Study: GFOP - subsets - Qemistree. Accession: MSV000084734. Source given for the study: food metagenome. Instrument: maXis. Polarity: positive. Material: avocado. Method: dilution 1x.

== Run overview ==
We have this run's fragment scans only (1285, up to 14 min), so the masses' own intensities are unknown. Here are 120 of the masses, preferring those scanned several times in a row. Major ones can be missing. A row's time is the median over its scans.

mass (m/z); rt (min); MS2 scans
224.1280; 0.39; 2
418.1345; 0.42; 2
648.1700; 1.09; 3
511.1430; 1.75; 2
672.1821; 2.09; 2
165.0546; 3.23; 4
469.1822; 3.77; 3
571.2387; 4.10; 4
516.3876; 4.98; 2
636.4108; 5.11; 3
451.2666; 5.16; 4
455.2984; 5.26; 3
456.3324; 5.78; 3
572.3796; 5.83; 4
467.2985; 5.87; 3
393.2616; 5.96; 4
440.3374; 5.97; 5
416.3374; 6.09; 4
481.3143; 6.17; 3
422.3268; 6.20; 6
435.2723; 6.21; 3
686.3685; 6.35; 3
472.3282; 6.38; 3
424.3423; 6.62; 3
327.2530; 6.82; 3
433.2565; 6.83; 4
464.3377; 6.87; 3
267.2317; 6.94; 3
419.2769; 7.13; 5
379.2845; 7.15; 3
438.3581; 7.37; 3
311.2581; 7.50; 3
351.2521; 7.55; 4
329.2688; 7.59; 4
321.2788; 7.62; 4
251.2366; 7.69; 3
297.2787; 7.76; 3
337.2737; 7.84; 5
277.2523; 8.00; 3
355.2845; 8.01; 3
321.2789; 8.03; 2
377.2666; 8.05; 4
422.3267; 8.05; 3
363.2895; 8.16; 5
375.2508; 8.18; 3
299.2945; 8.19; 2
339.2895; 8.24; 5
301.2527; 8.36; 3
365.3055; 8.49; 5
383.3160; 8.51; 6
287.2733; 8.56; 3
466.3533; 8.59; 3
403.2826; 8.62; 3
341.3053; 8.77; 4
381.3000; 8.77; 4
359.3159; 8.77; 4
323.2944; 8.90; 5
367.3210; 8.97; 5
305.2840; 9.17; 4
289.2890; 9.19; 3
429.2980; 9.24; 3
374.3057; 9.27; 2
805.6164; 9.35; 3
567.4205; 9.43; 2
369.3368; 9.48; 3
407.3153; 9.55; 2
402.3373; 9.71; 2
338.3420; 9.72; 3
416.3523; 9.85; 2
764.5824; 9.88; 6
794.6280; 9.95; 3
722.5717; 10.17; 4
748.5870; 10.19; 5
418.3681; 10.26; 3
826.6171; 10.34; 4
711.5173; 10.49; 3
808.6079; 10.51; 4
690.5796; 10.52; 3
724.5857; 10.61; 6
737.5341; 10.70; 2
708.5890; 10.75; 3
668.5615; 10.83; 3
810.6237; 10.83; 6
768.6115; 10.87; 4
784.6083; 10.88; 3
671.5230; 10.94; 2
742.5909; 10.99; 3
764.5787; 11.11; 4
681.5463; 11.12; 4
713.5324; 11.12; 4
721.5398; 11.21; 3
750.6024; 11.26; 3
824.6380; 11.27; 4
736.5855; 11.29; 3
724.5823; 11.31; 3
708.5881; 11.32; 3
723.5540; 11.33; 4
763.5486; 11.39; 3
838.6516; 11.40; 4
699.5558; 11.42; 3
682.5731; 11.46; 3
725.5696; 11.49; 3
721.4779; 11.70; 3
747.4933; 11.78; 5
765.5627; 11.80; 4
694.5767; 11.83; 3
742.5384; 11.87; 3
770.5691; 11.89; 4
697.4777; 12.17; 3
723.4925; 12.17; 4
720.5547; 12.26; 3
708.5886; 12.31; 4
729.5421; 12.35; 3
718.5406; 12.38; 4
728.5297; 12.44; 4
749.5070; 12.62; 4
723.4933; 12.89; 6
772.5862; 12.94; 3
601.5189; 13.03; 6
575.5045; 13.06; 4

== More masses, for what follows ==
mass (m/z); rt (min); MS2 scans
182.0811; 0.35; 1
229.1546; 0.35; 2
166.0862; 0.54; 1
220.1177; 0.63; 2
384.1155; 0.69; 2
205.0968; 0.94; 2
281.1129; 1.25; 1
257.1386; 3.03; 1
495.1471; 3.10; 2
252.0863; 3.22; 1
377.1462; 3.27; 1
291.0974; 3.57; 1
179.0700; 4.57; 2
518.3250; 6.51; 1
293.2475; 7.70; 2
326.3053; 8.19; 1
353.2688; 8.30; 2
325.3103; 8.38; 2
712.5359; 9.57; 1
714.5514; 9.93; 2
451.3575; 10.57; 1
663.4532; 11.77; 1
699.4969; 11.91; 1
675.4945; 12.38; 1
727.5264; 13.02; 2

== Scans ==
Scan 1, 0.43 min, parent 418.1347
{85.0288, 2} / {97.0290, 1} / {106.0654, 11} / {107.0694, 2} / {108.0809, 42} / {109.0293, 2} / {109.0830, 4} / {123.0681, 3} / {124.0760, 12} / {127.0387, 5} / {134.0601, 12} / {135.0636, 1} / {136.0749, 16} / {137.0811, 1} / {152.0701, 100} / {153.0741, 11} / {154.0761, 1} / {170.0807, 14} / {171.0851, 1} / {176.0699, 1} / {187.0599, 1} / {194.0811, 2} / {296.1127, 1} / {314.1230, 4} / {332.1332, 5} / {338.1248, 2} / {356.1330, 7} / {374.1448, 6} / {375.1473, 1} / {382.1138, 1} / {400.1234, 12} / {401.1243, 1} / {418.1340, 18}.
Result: [M+H]+ of C17H23NO11; probably Cc1ncc(COC2OC(COC(=O)CC(=O)O)C(O)C(O)C2O)c(CO)c1O or a near isomer.

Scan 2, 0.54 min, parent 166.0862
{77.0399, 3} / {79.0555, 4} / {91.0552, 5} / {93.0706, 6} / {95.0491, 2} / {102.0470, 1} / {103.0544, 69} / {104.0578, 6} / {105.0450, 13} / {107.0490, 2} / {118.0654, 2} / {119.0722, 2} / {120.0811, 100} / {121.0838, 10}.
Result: Level 2: Phenylalanine | C9H11NO2 | [M+H]+ | NC(Cc1ccccc1)C(=O)O

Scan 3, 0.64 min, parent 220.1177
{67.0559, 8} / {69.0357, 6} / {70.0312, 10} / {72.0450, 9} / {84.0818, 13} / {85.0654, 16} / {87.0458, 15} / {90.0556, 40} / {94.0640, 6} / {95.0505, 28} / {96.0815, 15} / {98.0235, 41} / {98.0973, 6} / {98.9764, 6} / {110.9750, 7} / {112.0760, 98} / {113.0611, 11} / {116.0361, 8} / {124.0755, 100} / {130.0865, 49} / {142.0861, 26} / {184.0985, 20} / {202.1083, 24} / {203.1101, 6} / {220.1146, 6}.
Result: pantothenic acid, CC(C)(CO)C(O)C(=O)NCCC(=O)O; C9H17NO5, [M+H]+. No standard was run.
Ranked candidates for C9H17NO5 [M+H]+: pantothenic acid, CC(C)(CO)C(O)C(=O)NCCC(=O)O (91%) | not listed (9%)

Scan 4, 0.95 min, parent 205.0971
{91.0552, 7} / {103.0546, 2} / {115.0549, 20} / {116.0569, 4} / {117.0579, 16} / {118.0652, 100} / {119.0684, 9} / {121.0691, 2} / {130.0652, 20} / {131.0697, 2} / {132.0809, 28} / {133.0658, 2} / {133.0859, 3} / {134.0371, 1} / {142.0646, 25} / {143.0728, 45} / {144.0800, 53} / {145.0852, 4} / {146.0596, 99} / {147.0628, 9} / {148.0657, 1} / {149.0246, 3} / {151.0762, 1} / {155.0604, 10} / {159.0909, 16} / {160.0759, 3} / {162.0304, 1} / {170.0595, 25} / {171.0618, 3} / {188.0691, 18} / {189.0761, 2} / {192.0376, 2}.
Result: Level 2: Tryptophan | C11H12N2O2 | [M+H]+ | NC(Cc1c[nH]c2ccccc12)C(=O)O

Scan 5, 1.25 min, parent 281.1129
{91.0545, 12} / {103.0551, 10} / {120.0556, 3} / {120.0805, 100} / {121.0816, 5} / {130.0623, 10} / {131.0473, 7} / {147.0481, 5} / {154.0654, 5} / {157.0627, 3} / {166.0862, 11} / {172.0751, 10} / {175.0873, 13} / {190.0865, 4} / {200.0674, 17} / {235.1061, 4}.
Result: Asp-Phe, NC(CC(=O)O)C(=O)NC(Cc1ccccc1)C(=O)O or a close isomer (C13H16N2O5, [M+H]+).

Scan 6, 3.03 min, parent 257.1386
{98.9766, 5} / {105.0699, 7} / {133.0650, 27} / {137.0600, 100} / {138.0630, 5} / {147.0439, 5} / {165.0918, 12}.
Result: Tentatively 2-[4-(3-Hydroxypropyl)-2-methoxyphenoxy]-1,3-propanediol, COc1cc(CCCO)ccc1OC(CO)CO (C13H20O5, [M+H]+).
Ranked candidates for C13H20O5 [M+H]+: 2-[4-(3-Hydroxypropyl)-2-methoxyphenoxy]-1,3-propanediol, COc1cc(CCCO)ccc1OC(CO)CO (63%) | not listed (37%)

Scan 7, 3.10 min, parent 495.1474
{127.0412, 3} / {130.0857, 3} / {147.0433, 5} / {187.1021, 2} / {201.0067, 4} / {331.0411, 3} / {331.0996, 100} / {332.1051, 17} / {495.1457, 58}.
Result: Tentatively 1-O-Cinnamoyl-gentiobiose, O=C(C=Cc1ccccc1)OC1OC(COC2OC(CO)C(O)C(O)C2O)C(O)C(O)C1O or a related isomer (C21H28O12, [M+Na]+). This scan alone may not settle the call.

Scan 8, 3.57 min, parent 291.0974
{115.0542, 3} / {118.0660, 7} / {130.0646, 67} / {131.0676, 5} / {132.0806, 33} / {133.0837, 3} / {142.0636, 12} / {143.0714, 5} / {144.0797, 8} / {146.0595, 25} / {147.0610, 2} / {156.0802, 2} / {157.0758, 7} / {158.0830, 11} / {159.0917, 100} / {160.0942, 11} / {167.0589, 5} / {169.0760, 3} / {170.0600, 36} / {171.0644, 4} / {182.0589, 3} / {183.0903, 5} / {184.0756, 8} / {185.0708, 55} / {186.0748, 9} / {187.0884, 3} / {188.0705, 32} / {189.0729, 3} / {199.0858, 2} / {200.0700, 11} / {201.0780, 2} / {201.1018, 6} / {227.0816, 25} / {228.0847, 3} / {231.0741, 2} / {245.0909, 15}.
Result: Neutral losses: CH2O2 + H2O to 227.0816. Peaks explained: 188.0705 C11H10NO2+, 185.0708 C11H9N2O+, 170.0600 C11H8NO+, 159.0917 C10H11N2+, 132.0806 C9H10N+, 130.0646 C9H8N+. Tentatively Malonyltryptophan, O=C(O)CC(=O)NC(Cc1c[nH]c2ccccc12)C(=O)O (C14H14N2O5, [M+H]+). Likely class: Carboxylic acids and derivatives.
Ranked candidates for C14H14N2O5 [M+H]+: Malonyltryptophan, O=C(O)CC(=O)NC(Cc1c[nH]c2ccccc12)C(=O)O (67%) | not listed (33%)

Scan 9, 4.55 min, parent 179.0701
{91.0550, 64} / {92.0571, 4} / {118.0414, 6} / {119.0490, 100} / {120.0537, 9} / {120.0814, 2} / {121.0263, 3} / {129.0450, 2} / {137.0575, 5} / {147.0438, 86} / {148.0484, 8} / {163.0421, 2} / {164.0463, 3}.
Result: Neutral losses: CH4O to 147.0438, C2H4O2 to 119.0490. Peaks explained: 147.0438 C9H7O2+, 119.0490 C8H7O+. Tentatively Methyl 4-hydroxycinnamate, COC(=O)C=Cc1ccc(O)cc1 (C10H10O3, [M+H]+).
Ranked candidates for C10H10O3 [M+H]+: Methyl 4-hydroxycinnamate, COC(=O)C=Cc1ccc(O)cc1 (67%) | not listed (33%)

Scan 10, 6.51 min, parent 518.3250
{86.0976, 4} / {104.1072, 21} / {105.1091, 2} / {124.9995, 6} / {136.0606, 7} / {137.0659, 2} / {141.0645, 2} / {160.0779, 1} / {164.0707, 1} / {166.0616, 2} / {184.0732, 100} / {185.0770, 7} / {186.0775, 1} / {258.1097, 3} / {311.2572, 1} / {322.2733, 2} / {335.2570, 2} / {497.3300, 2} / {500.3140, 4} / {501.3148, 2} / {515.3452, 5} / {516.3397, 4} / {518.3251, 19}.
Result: Peaks explained: 184.0732 C5H15NO4P+, 104.1072 C5H14NO+. LPC 18:3, C26H48NO7P, [M+H]+; lysophosphatidylcholine by its class-specific fragments.

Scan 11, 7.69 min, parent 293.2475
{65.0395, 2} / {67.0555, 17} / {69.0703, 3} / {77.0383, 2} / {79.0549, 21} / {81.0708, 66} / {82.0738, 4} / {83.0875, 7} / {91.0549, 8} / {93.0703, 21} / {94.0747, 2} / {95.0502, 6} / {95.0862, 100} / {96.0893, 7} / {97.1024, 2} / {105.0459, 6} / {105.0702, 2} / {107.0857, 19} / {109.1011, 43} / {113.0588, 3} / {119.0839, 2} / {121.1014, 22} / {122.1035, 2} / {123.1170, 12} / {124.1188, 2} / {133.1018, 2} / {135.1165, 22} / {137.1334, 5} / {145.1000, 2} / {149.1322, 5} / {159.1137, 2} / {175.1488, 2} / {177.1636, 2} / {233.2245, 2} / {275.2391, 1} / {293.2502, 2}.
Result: Assigned product ions: 109.1011 C8H13+, 95.0862 C7H11+, 81.0708 C6H9+. Tentatively the lipid FA 18:3 methyl ester (C19H32O2, [M+H]+).

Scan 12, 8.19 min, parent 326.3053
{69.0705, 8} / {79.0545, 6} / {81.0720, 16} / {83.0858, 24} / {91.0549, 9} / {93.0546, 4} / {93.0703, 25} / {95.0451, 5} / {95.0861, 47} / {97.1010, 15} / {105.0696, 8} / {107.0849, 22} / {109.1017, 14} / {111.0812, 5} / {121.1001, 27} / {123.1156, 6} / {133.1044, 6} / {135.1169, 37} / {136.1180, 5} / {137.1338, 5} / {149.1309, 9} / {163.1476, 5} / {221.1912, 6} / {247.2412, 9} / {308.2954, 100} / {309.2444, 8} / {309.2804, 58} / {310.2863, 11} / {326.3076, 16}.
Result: Neutral losses: H2O to 308.2954. Fragment formulas: 309.2804 C20H37O2+, 308.2954 C20H38NO+, 95.0861 C7H11+, 93.0703 C7H9+. Tentatively the lipid NAE 18:1 (C20H39NO2, [M+H]+).

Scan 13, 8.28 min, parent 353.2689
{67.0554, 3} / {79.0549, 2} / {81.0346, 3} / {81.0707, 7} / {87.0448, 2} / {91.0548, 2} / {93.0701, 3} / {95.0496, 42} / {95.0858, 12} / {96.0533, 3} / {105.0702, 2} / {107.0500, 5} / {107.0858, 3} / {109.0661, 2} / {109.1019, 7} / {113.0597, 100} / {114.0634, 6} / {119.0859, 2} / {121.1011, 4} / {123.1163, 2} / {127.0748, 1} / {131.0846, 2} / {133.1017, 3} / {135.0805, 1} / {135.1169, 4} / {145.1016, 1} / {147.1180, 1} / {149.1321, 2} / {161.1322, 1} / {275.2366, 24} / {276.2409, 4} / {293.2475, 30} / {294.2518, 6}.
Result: Neutral losses: C2H4O2 to 293.2475. Tentatively Persenone C, CCC=CCCCCCCCCCC=CC(=O)CC(O)COC(C)=O or a related isomer (C21H36O4, [M+H]+).

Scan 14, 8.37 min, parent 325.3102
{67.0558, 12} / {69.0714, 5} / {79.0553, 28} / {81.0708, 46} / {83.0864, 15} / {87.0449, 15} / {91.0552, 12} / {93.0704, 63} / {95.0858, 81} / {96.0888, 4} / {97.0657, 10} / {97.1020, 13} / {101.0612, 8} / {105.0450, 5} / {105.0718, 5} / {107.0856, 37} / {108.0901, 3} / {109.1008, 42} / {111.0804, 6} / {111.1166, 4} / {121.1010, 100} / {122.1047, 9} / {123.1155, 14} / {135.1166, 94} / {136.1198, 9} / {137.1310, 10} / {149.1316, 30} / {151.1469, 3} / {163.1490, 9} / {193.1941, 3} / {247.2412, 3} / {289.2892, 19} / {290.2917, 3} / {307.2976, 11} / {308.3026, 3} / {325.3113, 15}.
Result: Neutral losses: 2 H2O to 289.2892. Tentatively the lipid FA 21:1 (C21H40O2, [M+H]+).

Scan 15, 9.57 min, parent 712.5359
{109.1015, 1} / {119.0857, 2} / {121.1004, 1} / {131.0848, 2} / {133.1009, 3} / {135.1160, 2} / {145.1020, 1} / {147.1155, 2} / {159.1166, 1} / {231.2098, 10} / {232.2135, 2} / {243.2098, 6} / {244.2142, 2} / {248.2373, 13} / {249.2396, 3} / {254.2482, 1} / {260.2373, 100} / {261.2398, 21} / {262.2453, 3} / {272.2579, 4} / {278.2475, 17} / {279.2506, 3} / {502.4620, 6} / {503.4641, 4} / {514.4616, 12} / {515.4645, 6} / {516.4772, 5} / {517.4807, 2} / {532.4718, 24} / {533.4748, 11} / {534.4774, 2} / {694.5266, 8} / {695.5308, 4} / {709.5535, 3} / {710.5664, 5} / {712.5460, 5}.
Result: Neutral losses: C6H12O6 to 532.4718. Tentatively the lipid HexCer 34:3;O3 (C40H73NO9, [M+H]+).

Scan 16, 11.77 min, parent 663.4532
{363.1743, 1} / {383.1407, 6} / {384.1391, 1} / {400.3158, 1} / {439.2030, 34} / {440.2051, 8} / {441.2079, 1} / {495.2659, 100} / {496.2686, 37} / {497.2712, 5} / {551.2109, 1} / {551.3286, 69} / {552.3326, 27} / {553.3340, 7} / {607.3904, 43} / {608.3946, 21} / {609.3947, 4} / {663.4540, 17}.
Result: Level 2: Tris(2,4-di-tert-butylphenyl)phosphate | C42H63O4P | [M+H]+ | CC(C)(C)c1ccc(OP(=O)(Oc2ccc(C(C)(C)C)cc2C(C)(C)C)Oc2ccc(C(C)(C)C)cc2C(C)(C)C)c(C(C)(C)C)c1

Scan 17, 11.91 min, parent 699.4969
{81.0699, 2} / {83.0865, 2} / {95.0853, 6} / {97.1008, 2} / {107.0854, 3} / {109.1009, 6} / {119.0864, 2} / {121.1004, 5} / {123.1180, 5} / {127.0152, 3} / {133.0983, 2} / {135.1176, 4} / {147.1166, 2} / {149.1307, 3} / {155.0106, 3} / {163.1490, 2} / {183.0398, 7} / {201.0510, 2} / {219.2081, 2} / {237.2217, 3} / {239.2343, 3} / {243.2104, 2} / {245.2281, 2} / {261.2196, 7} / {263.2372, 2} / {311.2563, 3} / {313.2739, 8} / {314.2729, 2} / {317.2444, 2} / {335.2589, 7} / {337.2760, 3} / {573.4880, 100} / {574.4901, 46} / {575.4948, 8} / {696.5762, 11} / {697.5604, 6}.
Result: Tentatively CCC=CCC=CCC=CCCCCCCCC(=O)OC(COC(=O)CCCCCCCCCCCCCCC)COP(=O)(O)OCC or a related isomer (C39H71O8P, [M+H]+).

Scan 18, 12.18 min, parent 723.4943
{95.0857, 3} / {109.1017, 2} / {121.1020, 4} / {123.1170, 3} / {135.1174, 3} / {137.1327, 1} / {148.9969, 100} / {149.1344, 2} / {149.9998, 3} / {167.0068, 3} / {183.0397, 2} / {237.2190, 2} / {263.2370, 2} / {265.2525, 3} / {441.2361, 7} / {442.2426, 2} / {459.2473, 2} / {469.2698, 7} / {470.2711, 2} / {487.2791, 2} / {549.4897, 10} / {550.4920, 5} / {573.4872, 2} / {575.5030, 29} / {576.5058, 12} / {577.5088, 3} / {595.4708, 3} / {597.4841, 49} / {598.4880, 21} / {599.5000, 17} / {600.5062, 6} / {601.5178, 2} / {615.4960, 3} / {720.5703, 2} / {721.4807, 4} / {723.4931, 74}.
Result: Tentatively CCCCCC=CCC=CCCCCCCCC(=O)OCC(COP(=O)(O)OCC)OC(=O)CCCCCCCCCCCCCCC or a related isomer (C39H73O8P, [M+Na]+). Likely class: Glycerophospholipids.

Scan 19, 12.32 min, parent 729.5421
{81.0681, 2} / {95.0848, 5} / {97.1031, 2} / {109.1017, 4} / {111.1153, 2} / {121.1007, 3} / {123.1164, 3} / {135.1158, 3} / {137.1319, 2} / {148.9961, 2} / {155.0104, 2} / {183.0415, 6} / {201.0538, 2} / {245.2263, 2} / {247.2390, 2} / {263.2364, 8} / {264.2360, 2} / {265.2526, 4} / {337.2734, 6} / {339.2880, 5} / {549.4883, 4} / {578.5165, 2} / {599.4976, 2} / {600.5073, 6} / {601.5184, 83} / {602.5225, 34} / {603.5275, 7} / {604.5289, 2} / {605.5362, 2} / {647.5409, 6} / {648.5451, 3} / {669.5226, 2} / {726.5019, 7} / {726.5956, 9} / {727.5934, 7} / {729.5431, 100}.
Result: [M+H]+ of C41H77O8P; probably CCCCCC=CCC=CCCCCCCCC(=O)OC(COC(=O)CCCCCCCCCCCCCCCCC)COP(=O)(O)OCC or a near isomer. This ion alone may not settle the call.

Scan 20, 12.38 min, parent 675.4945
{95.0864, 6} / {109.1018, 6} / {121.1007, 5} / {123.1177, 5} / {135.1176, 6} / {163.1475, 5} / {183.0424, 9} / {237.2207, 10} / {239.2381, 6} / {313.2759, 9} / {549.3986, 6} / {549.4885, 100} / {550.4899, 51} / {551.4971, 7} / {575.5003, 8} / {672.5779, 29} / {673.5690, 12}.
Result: Fragment formulas: 549.4885 C35H65O4+, 239.2381 C16H31O+, 237.2207 C16H29O+, 183.0424 C5H12O5P+, 109.1018 C8H13+, 95.0864 C7H11+. Tentatively CCCCCCCCCC=CCCCCCCCC(=O)OC(COC(=O)CCCCCCCCCCCC)COP(=O)(O)OCC or a related isomer (C37H71O8P, [M+H]+).

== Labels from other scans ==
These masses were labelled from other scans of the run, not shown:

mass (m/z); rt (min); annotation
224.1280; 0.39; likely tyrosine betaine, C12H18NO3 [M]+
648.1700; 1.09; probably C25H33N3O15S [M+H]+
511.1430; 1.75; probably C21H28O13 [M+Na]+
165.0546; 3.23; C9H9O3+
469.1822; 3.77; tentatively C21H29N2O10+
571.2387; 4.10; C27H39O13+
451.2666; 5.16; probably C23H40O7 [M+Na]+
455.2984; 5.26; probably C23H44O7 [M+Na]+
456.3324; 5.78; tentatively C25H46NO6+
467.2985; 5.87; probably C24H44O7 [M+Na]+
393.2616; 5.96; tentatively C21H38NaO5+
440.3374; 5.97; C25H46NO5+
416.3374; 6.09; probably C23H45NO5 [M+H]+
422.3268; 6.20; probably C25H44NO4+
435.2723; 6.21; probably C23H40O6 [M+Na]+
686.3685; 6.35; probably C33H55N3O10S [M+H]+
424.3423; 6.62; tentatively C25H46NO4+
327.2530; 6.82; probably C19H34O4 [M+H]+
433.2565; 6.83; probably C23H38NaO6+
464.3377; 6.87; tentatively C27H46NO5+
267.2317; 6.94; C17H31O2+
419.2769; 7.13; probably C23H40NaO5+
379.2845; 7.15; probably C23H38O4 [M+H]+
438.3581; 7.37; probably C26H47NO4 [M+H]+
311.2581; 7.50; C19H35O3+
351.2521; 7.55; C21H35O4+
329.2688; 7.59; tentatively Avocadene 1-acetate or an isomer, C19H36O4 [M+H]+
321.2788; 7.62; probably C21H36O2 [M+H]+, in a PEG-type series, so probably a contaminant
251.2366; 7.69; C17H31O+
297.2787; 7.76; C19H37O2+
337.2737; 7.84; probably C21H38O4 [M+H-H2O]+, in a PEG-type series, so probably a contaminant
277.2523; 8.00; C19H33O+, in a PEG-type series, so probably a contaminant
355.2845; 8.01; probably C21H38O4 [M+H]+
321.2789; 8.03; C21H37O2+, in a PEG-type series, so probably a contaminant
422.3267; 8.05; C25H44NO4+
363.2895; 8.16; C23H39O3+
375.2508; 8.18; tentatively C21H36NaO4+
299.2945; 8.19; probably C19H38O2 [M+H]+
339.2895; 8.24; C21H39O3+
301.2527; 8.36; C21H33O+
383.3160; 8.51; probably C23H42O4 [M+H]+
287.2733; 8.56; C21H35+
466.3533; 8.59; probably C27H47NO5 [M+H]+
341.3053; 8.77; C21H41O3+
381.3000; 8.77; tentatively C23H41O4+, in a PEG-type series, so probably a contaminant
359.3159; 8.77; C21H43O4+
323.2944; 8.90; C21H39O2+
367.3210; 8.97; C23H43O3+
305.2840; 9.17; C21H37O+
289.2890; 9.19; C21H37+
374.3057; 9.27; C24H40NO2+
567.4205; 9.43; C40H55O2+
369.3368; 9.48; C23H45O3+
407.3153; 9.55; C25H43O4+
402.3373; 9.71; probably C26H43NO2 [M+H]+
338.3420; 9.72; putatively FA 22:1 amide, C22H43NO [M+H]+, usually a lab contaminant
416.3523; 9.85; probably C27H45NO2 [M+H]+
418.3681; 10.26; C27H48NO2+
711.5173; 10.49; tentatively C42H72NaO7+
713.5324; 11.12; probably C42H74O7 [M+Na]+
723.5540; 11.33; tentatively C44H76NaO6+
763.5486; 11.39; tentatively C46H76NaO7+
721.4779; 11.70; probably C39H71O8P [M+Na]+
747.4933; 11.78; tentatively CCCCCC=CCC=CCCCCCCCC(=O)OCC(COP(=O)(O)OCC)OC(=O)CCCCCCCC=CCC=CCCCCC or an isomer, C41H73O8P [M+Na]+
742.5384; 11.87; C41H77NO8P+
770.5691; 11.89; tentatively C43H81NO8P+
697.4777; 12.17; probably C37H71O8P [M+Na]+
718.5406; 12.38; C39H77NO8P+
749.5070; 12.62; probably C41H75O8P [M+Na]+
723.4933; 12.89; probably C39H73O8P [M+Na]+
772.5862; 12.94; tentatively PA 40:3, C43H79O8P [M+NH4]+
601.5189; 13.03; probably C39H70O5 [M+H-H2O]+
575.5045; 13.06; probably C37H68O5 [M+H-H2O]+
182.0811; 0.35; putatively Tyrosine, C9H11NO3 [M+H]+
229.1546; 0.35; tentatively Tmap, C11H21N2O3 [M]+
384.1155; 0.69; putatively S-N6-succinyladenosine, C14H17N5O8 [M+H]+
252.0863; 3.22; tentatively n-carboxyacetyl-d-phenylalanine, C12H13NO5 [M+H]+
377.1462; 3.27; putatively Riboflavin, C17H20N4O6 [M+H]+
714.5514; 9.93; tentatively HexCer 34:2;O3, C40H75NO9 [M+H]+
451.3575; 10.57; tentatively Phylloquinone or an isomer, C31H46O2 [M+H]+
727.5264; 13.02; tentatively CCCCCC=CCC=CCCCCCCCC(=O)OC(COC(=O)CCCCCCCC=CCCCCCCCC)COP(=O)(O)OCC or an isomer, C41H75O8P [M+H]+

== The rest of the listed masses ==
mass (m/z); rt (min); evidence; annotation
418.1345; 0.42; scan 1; likely Cc1ncc(COC2OC(COC(=O)CC(=O)O)C(O)C(O)C2O)c(CO)c1O or an isomer, C17H23NO11 [M+H]+
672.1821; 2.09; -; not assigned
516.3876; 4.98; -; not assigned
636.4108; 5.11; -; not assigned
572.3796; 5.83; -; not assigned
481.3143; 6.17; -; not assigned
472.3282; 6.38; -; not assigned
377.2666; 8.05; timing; probably [M+Na]+ of the molecule that gives 355.2845 (C21H38O4)
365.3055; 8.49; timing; probably [M+H-H2O]+ of the molecule that gives 383.3160 (C23H42O4)
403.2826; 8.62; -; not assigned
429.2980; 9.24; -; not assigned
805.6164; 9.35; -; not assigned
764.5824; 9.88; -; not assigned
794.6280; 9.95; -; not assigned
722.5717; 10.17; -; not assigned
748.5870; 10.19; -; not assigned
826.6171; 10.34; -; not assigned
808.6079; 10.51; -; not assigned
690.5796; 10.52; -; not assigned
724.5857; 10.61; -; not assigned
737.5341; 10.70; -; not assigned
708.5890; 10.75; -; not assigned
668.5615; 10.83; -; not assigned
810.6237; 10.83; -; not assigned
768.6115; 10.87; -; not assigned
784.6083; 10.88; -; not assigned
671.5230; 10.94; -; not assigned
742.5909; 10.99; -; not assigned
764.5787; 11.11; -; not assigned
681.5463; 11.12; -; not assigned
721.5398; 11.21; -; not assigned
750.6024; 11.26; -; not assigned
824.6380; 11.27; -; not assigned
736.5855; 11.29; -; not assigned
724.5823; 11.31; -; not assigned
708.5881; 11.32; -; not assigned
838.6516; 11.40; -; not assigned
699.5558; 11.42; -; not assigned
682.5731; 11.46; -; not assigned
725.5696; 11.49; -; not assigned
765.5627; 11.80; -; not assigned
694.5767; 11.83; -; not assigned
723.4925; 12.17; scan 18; tentatively CCCCCC=CCC=CCCCCCCCC(=O)OCC(COP(=O)(O)OCC)OC(=O)CCCCCCCCCCCCCCC or an isomer, C39H73O8P [M+Na]+
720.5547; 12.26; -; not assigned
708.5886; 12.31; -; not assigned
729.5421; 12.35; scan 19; likely CCCCCC=CCC=CCCCCCCCC(=O)OC(COC(=O)CCCCCCCCCCCCCCCCC)COP(=O)(O)OCC or an isomer, C41H77O8P [M+H]+
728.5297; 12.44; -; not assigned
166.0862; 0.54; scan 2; putatively Phenylalanine, C9H11NO2 [M+H]+
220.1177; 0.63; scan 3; pantothenic acid, C9H17NO5 [M+H]+
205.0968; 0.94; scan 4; putatively Tryptophan, C11H12N2O2 [M+H]+
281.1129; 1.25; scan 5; Asp-Phe or an isomer, C13H16N2O5 [M+H]+
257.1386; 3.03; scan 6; tentatively 2-[4-(3-Hydroxypropyl)-2-methoxyphenoxy]-1,3-propanediol, C13H20O5 [M+H]+
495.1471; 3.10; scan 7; tentatively 1-O-Cinnamoyl-gentiobiose or an isomer, C21H28O12 [M+Na]+
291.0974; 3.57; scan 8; tentatively Malonyltryptophan, C14H14N2O5 [M+H]+
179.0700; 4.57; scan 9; tentatively Methyl 4-hydroxycinnamate, C10H10O3 [M+H]+
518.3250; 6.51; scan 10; LPC 18:3, C26H48NO7P [M+H]+
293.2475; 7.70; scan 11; tentatively FA 18:3 methyl ester, C19H32O2 [M+H]+, though it lies in a PEG-type series
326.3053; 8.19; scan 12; tentatively NAE 18:1, C20H39NO2 [M+H]+
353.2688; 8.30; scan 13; tentatively Persenone C or an isomer, C21H36O4 [M+H]+
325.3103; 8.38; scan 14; tentatively FA 21:1, C21H40O2 [M+H]+
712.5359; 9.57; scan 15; tentatively HexCer 34:3;O3, C40H73NO9 [M+H]+
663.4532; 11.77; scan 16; putatively Tris(2,4-di-tert-butylphenyl)phosphate, C42H63O4P [M+H]+, usually a lab contaminant
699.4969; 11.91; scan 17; tentatively CCC=CCC=CCC=CCCCCCCCC(=O)OC(COC(=O)CCCCCCCCCCCCCCC)COP(=O)(O)OCC or an isomer, C39H71O8P [M+H]+
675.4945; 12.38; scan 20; tentatively CCCCCCCCCC=CCCCCCCCC(=O)OC(COC(=O)CCCCCCCCCCCC)COP(=O)(O)OCC or an isomer, C37H71O8P [M+H]+

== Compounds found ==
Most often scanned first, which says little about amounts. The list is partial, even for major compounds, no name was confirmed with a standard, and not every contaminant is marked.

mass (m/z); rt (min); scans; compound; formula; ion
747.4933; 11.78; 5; tentatively CCCCCC=CCC=CCCCCCCCC(=O)OCC(COP(=O)(O)OCC)OC(=O)CCCCCCCC=CCC=CCCCCC or an isomer; C41H73O8P; [M+Na]+
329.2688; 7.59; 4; tentatively Avocadene 1-acetate or an isomer; C19H36O4; [M+H]+
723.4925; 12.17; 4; tentatively CCCCCC=CCC=CCCCCCCCC(=O)OCC(COP(=O)(O)OCC)OC(=O)CCCCCCCCCCCCCCC or an isomer; C39H73O8P; [M+Na]+
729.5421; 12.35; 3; likely CCCCCC=CCC=CCCCCCCCC(=O)OC(COC(=O)CCCCCCCCCCCCCCCCC)COP(=O)(O)OCC or an isomer; C41H77O8P; [M+H]+
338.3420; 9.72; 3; putatively FA 22:1 amide, usually a lab contaminant; C22H43NO; [M+H]+
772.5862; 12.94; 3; tentatively PA 40:3; C43H79O8P; [M+NH4]+
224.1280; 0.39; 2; likely tyrosine betaine; C12H18NO3; [M]+
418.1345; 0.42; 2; likely Cc1ncc(COC2OC(COC(=O)CC(=O)O)C(O)C(O)C2O)c(CO)c1O or an isomer; C17H23NO11; [M+H]+
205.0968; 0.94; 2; putatively Tryptophan; C11H12N2O2; [M+H]+
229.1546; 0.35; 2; tentatively Tmap; C11H21N2O3; [M]+
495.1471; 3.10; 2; tentatively 1-O-Cinnamoyl-gentiobiose or an isomer; C21H28O12; [M+Na]+
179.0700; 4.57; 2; tentatively Methyl 4-hydroxycinnamate; C10H10O3; [M+H]+
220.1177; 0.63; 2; pantothenic acid; C9H17NO5; [M+H]+
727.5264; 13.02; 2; tentatively CCCCCC=CCC=CCCCCCCCC(=O)OC(COC(=O)CCCCCCCC=CCCCCCCCC)COP(=O)(O)OCC or an isomer; C41H75O8P; [M+H]+
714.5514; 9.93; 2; tentatively HexCer 34:2;O3; C40H75NO9; [M+H]+
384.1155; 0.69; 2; putatively S-N6-succinyladenosine; C14H17N5O8; [M+H]+
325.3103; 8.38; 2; tentatively FA 21:1; C21H40O2; [M+H]+
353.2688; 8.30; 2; tentatively Persenone C or an isomer; C21H36O4; [M+H]+
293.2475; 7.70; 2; tentatively FA 18:3 methyl ester; C19H32O2; [M+H]+
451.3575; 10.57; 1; tentatively Phylloquinone or an isomer; C31H46O2; [M+H]+
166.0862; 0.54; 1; putatively Phenylalanine; C9H11NO2; [M+H]+
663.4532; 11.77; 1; putatively Tris(2,4-di-tert-butylphenyl)phosphate, usually a lab contaminant; C42H63O4P; [M+H]+
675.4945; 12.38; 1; tentatively CCCCCCCCCC=CCCCCCCCC(=O)OC(COC(=O)CCCCCCCCCCCC)COP(=O)(O)OCC or an isomer; C37H71O8P; [M+H]+
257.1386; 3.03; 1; tentatively 2-[4-(3-Hydroxypropyl)-2-methoxyphenoxy]-1,3-propanediol; C13H20O5; [M+H]+
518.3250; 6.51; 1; LPC 18:3; C26H48NO7P; [M+H]+
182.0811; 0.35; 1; putatively Tyrosine; C9H11NO3; [M+H]+
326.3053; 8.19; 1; tentatively NAE 18:1; C20H39NO2; [M+H]+
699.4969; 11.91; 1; tentatively CCC=CCC=CCC=CCCCCCCCC(=O)OC(COC(=O)CCCCCCCCCCCCCCC)COP(=O)(O)OCC or an isomer; C39H71O8P; [M+H]+
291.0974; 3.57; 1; tentatively Malonyltryptophan; C14H14N2O5; [M+H]+
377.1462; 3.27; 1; putatively Riboflavin; C17H20N4O6; [M+H]+
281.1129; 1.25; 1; Asp-Phe or an isomer; C13H16N2O5; [M+H]+
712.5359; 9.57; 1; tentatively HexCer 34:3;O3; C40H73NO9; [M+H]+
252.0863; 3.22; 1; tentatively n-carboxyacetyl-d-phenylalanine; C12H13NO5; [M+H]+